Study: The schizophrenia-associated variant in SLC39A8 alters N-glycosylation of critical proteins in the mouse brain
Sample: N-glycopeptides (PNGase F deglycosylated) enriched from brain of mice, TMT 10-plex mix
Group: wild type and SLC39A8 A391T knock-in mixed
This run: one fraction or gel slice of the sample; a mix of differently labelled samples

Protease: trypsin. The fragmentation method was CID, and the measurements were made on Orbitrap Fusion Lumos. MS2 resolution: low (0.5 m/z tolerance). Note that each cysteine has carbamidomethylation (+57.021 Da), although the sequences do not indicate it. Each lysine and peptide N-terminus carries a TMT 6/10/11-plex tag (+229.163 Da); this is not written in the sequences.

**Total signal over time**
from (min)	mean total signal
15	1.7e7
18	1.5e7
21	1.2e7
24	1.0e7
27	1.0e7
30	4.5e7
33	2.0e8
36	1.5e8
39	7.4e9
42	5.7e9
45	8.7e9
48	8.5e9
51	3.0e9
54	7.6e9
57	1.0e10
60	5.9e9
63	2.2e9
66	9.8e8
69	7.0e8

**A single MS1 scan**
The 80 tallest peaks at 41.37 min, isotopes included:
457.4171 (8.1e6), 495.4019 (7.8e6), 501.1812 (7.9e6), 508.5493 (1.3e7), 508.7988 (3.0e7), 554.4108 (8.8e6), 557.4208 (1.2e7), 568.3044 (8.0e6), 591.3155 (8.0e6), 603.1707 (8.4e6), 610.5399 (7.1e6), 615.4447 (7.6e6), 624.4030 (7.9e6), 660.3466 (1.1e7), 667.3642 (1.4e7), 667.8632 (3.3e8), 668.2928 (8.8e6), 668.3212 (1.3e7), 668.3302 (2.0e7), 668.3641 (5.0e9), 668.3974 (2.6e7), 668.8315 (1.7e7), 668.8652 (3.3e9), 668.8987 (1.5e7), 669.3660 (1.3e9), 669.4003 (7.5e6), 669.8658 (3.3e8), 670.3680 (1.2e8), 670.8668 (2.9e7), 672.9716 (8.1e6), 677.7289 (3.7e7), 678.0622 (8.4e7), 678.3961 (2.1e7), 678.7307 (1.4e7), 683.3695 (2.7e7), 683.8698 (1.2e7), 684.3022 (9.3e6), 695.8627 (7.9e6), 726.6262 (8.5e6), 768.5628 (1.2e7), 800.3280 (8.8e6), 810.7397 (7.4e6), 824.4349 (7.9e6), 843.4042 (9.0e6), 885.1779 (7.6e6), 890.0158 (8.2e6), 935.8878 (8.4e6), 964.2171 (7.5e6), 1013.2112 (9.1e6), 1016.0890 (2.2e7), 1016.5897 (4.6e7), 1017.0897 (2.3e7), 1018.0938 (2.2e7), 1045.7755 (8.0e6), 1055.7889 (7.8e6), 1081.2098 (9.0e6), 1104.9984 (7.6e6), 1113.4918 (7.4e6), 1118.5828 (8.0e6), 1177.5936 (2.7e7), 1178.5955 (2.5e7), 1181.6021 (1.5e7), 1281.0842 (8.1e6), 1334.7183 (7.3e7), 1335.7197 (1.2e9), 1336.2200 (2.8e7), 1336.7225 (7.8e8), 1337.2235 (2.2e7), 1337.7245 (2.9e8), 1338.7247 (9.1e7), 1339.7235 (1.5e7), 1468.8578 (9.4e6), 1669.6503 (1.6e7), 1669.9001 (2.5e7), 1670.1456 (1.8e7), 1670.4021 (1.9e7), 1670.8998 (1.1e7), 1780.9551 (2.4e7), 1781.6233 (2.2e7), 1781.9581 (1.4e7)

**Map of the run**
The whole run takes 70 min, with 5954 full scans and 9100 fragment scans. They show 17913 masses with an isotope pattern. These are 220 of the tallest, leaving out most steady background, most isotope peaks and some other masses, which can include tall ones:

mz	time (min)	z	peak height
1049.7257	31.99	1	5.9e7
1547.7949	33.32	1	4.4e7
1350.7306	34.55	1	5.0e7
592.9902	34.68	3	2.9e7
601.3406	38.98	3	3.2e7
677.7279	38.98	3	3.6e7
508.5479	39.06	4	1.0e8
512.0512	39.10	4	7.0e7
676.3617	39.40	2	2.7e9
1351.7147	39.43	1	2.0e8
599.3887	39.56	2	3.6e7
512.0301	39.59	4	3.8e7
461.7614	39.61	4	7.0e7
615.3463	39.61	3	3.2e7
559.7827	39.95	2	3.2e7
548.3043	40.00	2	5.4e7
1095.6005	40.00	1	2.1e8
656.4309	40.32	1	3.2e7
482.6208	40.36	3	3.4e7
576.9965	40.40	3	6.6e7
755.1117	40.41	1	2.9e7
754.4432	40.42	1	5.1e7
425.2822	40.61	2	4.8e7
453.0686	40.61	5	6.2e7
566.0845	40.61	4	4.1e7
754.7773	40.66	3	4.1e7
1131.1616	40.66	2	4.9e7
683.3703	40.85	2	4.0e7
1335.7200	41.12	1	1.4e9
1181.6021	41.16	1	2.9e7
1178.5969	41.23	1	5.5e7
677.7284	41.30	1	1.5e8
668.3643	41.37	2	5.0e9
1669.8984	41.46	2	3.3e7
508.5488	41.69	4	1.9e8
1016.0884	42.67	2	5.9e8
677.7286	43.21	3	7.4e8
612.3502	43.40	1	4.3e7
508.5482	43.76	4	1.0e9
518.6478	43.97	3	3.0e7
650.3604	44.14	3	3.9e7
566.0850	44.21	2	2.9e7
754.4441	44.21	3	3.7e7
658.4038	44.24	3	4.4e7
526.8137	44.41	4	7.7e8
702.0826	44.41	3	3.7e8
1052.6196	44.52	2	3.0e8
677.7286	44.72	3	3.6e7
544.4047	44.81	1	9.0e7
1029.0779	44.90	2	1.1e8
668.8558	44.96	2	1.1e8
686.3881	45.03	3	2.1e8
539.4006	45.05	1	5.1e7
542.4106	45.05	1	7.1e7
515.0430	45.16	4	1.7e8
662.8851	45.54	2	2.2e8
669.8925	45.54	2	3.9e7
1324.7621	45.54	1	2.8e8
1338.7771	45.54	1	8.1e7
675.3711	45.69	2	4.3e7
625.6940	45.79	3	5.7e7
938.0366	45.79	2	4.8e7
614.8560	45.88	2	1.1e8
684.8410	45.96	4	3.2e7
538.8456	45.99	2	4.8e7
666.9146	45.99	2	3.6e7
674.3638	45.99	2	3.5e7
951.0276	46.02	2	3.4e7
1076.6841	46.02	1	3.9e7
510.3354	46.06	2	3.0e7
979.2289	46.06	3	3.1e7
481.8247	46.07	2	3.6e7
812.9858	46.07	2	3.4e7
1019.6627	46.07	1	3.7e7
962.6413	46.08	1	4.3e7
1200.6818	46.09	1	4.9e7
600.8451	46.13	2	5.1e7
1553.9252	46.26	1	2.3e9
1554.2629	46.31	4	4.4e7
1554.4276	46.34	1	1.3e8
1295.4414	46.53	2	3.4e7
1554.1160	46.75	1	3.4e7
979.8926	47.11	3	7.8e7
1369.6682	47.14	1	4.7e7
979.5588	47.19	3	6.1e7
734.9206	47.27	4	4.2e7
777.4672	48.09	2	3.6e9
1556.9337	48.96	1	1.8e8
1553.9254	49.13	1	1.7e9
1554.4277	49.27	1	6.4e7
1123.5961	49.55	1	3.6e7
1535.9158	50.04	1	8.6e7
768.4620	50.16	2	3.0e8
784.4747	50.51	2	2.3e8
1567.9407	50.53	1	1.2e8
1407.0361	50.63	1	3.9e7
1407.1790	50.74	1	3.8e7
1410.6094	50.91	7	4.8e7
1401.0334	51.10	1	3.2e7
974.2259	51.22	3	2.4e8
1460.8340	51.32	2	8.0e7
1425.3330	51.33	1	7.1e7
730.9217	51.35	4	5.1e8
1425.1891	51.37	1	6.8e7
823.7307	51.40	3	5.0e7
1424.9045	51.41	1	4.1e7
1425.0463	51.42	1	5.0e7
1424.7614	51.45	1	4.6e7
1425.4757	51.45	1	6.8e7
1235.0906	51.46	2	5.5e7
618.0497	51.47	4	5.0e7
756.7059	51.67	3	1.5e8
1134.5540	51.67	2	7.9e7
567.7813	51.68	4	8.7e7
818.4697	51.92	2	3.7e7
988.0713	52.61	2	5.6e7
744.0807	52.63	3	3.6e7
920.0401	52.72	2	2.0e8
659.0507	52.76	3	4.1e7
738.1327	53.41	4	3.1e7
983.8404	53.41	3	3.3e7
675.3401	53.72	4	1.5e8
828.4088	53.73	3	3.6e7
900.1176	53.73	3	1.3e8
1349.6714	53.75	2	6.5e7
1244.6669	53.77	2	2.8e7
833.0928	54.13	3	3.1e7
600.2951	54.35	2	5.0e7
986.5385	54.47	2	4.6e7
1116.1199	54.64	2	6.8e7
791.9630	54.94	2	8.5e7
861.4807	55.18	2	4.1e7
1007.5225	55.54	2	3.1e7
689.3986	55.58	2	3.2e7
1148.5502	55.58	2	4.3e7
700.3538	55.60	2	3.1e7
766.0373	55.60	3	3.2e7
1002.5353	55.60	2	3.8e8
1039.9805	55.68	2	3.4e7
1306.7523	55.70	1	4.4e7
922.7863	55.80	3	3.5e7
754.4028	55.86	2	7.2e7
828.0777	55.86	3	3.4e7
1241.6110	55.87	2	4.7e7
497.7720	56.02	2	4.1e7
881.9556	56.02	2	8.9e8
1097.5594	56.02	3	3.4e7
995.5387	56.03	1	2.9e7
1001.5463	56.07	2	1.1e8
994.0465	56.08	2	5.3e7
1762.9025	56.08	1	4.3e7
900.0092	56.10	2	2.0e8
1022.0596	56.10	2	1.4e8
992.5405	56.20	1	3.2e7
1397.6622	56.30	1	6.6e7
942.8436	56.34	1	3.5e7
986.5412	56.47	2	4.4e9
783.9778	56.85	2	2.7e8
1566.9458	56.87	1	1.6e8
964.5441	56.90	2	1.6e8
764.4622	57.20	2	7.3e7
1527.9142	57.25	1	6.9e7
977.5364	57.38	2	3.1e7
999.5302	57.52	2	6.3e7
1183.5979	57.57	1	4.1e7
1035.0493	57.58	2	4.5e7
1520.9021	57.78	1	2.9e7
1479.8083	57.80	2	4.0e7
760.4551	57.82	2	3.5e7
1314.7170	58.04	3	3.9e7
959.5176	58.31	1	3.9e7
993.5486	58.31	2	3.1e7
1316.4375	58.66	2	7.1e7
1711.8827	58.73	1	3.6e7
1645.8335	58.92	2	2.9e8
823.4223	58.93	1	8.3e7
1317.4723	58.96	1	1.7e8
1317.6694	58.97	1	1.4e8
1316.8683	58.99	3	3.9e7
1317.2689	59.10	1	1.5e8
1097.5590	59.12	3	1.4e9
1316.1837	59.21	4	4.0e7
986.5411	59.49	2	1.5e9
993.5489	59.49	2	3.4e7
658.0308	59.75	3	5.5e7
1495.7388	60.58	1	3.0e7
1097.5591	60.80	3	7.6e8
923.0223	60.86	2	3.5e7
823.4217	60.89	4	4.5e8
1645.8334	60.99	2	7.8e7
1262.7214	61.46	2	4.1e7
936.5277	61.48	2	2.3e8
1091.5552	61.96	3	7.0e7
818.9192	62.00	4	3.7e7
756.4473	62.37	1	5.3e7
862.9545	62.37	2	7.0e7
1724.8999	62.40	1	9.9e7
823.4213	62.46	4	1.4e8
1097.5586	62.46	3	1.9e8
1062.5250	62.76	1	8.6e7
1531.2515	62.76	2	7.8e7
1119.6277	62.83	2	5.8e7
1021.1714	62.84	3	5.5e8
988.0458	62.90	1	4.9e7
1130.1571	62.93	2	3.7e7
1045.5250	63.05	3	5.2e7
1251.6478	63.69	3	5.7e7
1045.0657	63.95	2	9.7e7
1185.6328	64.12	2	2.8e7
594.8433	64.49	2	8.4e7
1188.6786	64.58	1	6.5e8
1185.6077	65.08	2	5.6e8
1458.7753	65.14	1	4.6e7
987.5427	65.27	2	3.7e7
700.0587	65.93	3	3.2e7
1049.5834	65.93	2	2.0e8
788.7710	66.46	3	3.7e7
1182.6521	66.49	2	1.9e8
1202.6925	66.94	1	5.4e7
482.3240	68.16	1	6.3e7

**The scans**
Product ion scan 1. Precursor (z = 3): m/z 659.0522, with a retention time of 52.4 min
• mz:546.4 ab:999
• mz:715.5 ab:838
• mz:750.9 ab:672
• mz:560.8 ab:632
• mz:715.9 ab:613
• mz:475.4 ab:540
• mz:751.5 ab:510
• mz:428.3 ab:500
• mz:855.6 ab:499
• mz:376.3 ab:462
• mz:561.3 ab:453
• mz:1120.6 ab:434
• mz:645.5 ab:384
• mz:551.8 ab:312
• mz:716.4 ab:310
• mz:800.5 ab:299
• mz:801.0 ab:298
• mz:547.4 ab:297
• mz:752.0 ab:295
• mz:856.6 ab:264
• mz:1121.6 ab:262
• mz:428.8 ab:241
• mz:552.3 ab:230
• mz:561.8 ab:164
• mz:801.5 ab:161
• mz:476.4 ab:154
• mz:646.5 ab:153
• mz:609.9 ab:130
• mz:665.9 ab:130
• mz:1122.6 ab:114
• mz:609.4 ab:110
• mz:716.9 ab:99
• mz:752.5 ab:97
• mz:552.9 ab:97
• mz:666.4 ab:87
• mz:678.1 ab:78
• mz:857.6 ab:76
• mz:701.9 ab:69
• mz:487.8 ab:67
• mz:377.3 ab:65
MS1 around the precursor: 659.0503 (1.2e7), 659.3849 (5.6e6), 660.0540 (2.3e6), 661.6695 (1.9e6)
Peak assignments:
mz,ion
376.3,y1 +K
475.4,y2 +V
546.4,y3 +A
645.5,y4 +V
855.6,y6 +PL
428.3,y6^2
377.3,b1 +F
1120.6,b7
560.8,b7^2
609.4,b8^2 +P
665.9,b9^2 +L
715.5,b10^2 +V
750.9,b11^2 +A
487.8,b6-H2O^2
551.8,b7-H2O^2
476.4,y2 13C
547.4,y3 13C
646.5,y4 13C
856.6,y6 13C
1121.6,b7 13C
What it could be:
  FHVN(+0.98)YTQPLVAVK: 0.55
  FHVNYTQ(+0.98)PLVAVK: 0.40
These differ only in where the modification sits.
From: Sodium/potassium-transporting ATPase subunit beta-2 (Atp1b2, P14231)

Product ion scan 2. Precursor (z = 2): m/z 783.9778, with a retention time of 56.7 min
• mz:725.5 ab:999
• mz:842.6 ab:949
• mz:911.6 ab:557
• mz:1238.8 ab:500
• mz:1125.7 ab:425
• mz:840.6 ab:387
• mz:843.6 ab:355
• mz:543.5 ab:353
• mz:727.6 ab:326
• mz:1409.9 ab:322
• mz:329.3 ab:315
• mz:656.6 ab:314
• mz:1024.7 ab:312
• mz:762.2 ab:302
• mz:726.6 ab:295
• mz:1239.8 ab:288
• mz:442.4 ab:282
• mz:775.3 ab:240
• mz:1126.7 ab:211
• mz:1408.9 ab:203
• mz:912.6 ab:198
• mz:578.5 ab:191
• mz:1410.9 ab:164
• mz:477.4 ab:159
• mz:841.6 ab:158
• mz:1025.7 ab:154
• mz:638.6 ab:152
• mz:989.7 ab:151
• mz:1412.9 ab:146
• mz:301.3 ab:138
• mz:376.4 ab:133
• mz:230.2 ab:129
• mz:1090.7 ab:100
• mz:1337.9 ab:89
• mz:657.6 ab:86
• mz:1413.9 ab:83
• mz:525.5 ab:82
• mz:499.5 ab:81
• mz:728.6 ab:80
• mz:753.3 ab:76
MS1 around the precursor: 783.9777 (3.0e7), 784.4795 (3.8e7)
Peak assignments:
mz,ion
376.4,y1 +K
477.4,y2 +T
578.5,y3 +T
725.5,y4 +F
840.6,y5 +N(+0.98)
911.6,y6 +A
1024.7,y7 +L
1125.7,y8 +T
1238.8,y9 +L
329.3,b1 +V
442.4,b2 +L
543.5,b3 +T
656.6,b4 +L
727.6,b5 +A
842.6,b6 +N(+0.98)
989.7,b7 +F
1090.7,b8 +T
525.5,b3-H2O
638.6,b4-H2O
301.3,a1
775.3,precursor-H2O^2
657.6,b4 13C
726.6,y4 13C
728.6,b5 13C
841.6,y5 13C
843.6,b6 13C
912.6,y6 13C
1025.7,y7 13C
1126.7,y8 13C
1239.8,y9 13C
What it could be:
  VLTLAN(+0.98)FTTK: 0.98
From: Thy-1 membrane glycoprotein (Thy1, P01831)

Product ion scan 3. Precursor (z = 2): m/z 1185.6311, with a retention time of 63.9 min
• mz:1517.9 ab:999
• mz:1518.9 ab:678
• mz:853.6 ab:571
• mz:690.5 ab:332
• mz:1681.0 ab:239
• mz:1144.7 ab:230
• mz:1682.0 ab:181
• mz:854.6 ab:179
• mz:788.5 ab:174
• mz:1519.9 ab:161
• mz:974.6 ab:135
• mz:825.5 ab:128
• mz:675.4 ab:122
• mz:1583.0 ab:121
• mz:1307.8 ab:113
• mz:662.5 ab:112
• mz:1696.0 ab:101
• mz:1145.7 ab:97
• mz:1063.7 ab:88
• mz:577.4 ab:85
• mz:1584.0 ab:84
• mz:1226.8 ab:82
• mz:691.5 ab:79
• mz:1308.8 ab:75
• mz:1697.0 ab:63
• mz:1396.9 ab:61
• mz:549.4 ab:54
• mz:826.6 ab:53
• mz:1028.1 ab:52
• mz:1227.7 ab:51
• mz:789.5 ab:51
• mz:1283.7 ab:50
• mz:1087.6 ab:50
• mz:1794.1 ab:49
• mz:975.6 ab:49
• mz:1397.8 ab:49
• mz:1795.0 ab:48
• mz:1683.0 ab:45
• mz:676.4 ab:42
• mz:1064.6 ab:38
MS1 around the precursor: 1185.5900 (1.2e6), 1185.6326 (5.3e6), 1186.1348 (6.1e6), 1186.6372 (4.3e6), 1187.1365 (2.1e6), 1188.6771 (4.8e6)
Peak assignments:
mz,ion
675.4,y6
788.5,y7 +L
974.6,y9 +GE
1087.6,y10 +L
1144.7,y11 +G
1307.8,y12 +Y
1517.9,y14 +PL
1681.0,y15 +Y
1794.1,y16 +L
577.4,b3 +SPY
690.5,b4 +L
853.6,b5 +Y
1063.7,b7 +PL
1226.8,b8 +Y
1283.7,b9 +G
1396.9,b10 +L
1583.0,b12 +GE
1696.0,b13 +L
549.4,a3
662.5,a4
825.5,a5
676.4,y6 13C
691.5,b4 13C
789.5,y7 13C
854.6,b5 13C
975.6,y9 13C
1064.6,b7 13C
1145.7,y11 13C
1227.7,b8 13C
1308.8,y12 13C
1397.8,b10 13C
1518.9,y14 13C
1584.0,b12 13C
1682.0,y15 13C
1697.0,b13 13C
1795.0,y16 13C
What it could be:
  SPYLYPLYGLGELPQGFAR: 0.99
From: Rab GDP dissociation inhibitor alpha (Gdi1, P50396) (or a close relative)

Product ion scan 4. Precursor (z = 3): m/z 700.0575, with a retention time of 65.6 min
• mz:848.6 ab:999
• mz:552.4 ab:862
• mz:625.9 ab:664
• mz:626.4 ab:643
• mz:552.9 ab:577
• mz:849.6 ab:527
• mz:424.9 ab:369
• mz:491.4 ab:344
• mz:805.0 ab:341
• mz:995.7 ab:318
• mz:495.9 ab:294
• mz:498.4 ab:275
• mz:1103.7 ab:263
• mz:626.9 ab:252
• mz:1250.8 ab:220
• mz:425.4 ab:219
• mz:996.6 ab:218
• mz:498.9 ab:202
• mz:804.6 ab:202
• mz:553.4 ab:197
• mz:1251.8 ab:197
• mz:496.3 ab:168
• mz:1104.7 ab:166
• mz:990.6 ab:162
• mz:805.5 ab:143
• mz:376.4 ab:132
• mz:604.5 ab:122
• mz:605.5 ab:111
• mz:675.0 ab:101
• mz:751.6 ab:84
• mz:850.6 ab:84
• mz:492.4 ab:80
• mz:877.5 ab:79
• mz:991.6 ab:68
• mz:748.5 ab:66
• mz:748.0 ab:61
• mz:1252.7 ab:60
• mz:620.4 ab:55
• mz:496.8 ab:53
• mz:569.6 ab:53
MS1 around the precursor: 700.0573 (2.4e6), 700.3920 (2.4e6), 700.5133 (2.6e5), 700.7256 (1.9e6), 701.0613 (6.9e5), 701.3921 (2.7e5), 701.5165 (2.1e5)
Peak assignments:
mz,ion
376.4,y1 +K
491.4,y2 +N(+0.98)
604.5,y3 +L
751.6,y4 +F
848.6,y5 +P
424.9,y5^2
995.7,y6 +F
498.4,y6^2
877.5,b6
990.6,b7 +L
495.9,b7^2
1103.7,b8 +I
552.4,b8^2
1250.8,b9 +F
625.9,b9^2
748.0,b11^2 +PF
804.6,b12^2 +L
492.4,y2 13C
849.6,y5 13C
991.6,b7 13C
996.6,y6 13C
1104.7,b8 13C
1251.8,b9 13C
What it could be:
  MTQESALIFPFLN(+0.98)K: 0.99
From: Cell adhesion molecule 3 (Cadm3, Q99N28)

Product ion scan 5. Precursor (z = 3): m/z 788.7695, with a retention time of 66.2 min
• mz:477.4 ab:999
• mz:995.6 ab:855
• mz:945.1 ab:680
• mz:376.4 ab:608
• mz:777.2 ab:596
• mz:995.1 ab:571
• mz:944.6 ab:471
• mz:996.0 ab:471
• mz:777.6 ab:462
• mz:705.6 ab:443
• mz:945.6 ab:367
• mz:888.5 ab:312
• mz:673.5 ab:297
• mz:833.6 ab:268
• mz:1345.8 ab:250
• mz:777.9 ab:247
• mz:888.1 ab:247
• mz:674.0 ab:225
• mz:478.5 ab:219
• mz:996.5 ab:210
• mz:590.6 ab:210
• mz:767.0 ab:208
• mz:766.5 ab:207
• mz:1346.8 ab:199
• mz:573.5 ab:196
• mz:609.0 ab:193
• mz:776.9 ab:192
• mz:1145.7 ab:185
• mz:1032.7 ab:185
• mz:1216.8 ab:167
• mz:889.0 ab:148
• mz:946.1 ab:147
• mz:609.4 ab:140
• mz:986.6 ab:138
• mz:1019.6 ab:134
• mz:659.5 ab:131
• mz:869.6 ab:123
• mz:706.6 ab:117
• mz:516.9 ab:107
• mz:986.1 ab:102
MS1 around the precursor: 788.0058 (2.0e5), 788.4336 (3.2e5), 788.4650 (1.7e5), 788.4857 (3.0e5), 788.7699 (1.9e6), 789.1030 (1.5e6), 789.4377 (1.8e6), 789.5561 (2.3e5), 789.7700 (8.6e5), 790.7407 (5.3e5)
Peak assignments:
mz,ion
376.4,y1 +K
477.4,y2 +T
590.6,y3 +I
705.6,y4 +N(+0.98)
833.6,y5 +Q
1019.6,y6 +W
659.5,b4
869.6,b6 +PL
1032.7,b7 +Y
516.9,b7^2
1145.7,b8 +L
1216.8,b9 +A
609.0,b9^2
1345.8,b10 +E
673.5,b10^2
766.5,b11^2 +W
888.1,b13^2 +QN(+0.98)
944.6,b14^2 +I
995.1,b15^2 +T
986.1,b15-H2O^2
573.5,b8^2 or y3-NH3
478.5,y2 13C
706.6,y4 13C
1346.8,b10 13C
What it could be:
  LMNAPLYLAEWQN(+0.98)ITK: 0.95
From: Amino acid transporter heavy chain SLC3A2 (Slc3a2, P10852)

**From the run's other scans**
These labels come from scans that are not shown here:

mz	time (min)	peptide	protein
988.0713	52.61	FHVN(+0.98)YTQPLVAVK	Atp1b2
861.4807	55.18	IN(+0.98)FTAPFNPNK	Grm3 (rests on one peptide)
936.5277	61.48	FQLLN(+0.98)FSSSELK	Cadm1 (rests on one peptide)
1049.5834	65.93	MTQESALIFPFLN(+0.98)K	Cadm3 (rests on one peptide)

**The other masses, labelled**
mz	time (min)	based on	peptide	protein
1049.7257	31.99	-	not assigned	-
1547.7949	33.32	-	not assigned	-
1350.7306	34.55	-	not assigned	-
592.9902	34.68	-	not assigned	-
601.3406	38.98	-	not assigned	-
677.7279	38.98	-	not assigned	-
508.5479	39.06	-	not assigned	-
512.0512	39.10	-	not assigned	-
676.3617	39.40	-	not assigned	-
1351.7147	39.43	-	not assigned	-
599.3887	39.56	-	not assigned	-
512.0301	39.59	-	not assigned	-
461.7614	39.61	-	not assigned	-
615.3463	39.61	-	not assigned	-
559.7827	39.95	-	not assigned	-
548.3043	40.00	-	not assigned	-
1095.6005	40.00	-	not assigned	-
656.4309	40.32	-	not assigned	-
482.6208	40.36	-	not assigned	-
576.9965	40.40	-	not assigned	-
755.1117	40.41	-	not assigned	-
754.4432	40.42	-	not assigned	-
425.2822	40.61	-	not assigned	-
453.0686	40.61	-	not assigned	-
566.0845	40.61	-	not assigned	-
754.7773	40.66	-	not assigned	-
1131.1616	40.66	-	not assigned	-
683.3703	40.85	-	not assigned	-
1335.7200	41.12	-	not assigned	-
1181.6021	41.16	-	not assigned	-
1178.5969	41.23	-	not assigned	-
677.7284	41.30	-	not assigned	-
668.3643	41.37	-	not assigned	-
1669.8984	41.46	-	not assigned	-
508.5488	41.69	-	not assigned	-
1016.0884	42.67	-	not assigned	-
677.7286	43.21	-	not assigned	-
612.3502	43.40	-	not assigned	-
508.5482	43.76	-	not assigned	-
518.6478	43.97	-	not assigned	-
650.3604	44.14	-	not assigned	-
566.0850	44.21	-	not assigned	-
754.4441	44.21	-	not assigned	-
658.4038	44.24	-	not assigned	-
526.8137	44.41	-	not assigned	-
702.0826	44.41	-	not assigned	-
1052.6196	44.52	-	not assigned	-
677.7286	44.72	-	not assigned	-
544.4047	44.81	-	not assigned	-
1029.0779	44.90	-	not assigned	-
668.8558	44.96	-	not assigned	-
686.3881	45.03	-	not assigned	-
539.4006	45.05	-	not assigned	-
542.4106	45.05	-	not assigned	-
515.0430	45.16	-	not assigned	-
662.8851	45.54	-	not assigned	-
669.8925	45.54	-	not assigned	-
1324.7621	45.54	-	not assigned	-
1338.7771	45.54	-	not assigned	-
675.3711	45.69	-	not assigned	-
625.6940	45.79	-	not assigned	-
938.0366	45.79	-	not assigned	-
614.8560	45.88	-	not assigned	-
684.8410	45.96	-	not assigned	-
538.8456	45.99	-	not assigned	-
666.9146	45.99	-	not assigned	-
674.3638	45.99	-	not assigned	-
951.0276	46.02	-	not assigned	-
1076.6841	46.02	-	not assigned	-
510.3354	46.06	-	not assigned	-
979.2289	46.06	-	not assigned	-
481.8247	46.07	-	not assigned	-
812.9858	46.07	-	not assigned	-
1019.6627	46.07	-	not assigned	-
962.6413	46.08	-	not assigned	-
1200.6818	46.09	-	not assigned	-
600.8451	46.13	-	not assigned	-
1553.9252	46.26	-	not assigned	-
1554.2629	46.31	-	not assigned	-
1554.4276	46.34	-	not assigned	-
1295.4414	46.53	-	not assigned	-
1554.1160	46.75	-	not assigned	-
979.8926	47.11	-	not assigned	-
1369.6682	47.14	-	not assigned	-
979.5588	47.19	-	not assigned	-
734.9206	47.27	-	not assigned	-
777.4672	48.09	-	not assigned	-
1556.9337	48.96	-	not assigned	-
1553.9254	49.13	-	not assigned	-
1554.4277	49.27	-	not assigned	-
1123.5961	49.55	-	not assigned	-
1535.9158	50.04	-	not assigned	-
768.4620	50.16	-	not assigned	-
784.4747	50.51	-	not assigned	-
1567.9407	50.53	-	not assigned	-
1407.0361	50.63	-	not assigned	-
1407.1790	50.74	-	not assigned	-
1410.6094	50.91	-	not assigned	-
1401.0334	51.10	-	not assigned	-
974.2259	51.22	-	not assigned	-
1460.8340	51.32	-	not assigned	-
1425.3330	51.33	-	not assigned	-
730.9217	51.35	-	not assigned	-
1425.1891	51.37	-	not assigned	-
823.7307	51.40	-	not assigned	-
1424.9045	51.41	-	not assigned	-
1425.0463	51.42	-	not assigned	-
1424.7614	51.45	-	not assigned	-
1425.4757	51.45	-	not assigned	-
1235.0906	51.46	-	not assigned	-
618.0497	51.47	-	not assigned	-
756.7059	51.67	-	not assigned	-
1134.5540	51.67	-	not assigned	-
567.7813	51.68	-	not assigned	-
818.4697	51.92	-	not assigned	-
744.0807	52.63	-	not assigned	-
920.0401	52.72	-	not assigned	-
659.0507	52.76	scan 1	FHVN(+0.98)YTQPLVAVK (site uncertain)	Atp1b2
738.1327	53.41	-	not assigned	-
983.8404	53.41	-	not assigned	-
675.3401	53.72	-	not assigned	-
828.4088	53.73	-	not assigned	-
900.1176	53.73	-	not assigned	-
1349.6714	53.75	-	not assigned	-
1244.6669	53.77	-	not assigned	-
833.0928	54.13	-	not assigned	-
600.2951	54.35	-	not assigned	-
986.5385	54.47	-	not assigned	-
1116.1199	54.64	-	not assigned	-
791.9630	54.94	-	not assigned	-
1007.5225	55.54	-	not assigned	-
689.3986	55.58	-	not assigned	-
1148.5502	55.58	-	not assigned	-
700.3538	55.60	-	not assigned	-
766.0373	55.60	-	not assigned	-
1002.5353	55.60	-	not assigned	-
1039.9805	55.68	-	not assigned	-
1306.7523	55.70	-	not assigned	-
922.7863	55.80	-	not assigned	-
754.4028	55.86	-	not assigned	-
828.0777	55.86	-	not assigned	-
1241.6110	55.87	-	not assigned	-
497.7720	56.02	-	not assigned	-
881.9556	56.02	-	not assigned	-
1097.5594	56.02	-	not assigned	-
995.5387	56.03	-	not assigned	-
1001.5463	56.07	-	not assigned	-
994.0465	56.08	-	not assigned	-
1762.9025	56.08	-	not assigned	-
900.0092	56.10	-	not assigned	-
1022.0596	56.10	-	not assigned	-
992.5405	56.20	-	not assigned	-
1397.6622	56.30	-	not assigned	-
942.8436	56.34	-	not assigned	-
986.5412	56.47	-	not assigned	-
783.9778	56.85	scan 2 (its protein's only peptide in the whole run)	VLTLAN(+0.98)FTTK	Thy1 (rests on one peptide)
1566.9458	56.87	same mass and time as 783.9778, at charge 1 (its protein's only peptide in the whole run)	VLTLAN(+0.98)FTTK	Thy1 (rests on one peptide)
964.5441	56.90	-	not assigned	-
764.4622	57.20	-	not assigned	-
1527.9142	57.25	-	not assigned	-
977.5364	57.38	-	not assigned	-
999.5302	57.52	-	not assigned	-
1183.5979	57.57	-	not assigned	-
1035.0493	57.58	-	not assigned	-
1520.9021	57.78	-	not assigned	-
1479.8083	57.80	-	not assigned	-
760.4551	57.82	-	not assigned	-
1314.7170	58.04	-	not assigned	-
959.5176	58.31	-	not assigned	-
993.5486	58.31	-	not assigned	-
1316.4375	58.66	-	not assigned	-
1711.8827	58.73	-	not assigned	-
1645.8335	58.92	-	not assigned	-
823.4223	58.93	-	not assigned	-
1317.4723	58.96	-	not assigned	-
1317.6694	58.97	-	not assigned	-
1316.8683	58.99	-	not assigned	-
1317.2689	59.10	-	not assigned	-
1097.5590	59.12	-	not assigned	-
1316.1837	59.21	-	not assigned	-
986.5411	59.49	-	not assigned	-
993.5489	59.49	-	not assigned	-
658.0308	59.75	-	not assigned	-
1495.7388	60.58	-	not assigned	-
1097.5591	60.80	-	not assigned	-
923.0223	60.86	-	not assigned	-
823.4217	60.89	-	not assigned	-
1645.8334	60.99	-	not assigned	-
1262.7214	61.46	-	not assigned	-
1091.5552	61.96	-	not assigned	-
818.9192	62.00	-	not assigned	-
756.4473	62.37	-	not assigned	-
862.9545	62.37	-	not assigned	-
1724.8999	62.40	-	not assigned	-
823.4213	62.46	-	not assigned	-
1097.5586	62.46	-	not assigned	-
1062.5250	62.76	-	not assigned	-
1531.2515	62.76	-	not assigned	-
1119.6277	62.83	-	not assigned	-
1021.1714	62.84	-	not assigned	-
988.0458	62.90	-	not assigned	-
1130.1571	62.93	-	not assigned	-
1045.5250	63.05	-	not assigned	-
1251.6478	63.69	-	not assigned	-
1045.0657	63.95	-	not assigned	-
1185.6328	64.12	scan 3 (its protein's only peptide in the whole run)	SPYLYPLYGLGELPQGFAR	Gdi1 (or a close relative) (rests on one peptide)
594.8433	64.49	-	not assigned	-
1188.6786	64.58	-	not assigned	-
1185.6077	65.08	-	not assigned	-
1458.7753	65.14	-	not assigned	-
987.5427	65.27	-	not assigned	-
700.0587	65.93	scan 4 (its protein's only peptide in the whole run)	MTQESALIFPFLN(+0.98)K	Cadm3 (rests on one peptide)
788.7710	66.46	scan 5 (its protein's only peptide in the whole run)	LMNAPLYLAEWQN(+0.98)ITK	Slc3a2 (rests on one peptide)
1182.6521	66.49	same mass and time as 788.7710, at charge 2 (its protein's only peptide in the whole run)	LMNAPLYLAEWQN(+0.98)ITK	Slc3a2 (rests on one peptide)
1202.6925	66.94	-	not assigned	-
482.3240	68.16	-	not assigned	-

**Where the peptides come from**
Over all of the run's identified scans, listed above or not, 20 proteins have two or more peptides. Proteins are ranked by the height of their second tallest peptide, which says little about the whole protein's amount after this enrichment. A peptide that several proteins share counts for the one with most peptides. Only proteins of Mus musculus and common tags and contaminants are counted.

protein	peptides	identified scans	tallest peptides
Sodium/potassium-transporting ATPase subunit beta-2 (Atp1b2, P14231)	2	6	5.6e7 1.8e7
Tubulin alpha-1A chain (Tuba1a, P68369) (or a close relative)	5	14	3.7e6 3.3e6 3.3e6
ADP/ATP translocase 1 (Slc25a4, P48962)	3	8	4.9e6 3.2e6 5.8e5
Oligodendrocyte-myelin glycoprotein (Omg, Q63912)	2	6	2.7e7 3.1e6
Clathrin heavy chain 1 (Cltc, Q68FD5)	5	8	6.0e6 2.2e6 1.4e6
Excitatory amino acid transporter 1 (Slc1a3, P56564)	2	3	2.1e6 1.9e6
Opioid binding protein/cell adhesion molecule-like (Opcml, G5E8G3)	2	5	1.2e7 1.2e6
AP-2 complex subunit beta (Ap2b1, Q9DBG3)	2	4	1.1e6 8.0e5
Excitatory amino acid transporter 2 (Slc1a2, P43006)	2	4	7.8e6 7.7e5
Clathrin coat assembly protein AP180 (Snap91, Q61548)	2	2	1.6e6 6.5e5
Cytoplasmic dynein 1 heavy chain 1 (Dync1h1, Q9JHU4)	2	2	2.2e6 6.3e5
Myc box-dependent-interacting protein 1 (Bin1, O08539)	2	3	1.8e6 4.5e5
Dihydropyrimidinase-related protein 2 (Dpysl2, O08553)	2	10	1.4e7 0
Sodium/potassium-transporting ATPase subunit beta-1 (Atp1b1, P14094)	2	4	9.5e5 0
Neural cell adhesion molecule L1 (L1cam, P11627)	2	3	1.4e7 0
Guanine nucleotide-binding protein G(o) subunit alpha (Gnao1, P18872)	2	3	3.7e6 0
1-phosphatidylinositol 4,5-bisphosphate phosphodiesterase beta-1 (Plcb1, Q9Z1B3)	2	3	2.1e6 0
Keratin, type I cytoskeletal 9 (KRT9, P35527, Homo sapiens), a common contaminant	2	3	7.9e5 0
Receptor-type tyrosine-protein phosphatase zeta (Ptprz1, B9EKR1)	2	2	0 0
Dual specificity mitogen-activated protein kinase kinase 1 (Map2k1, P31938)	2	2	1.1e6 0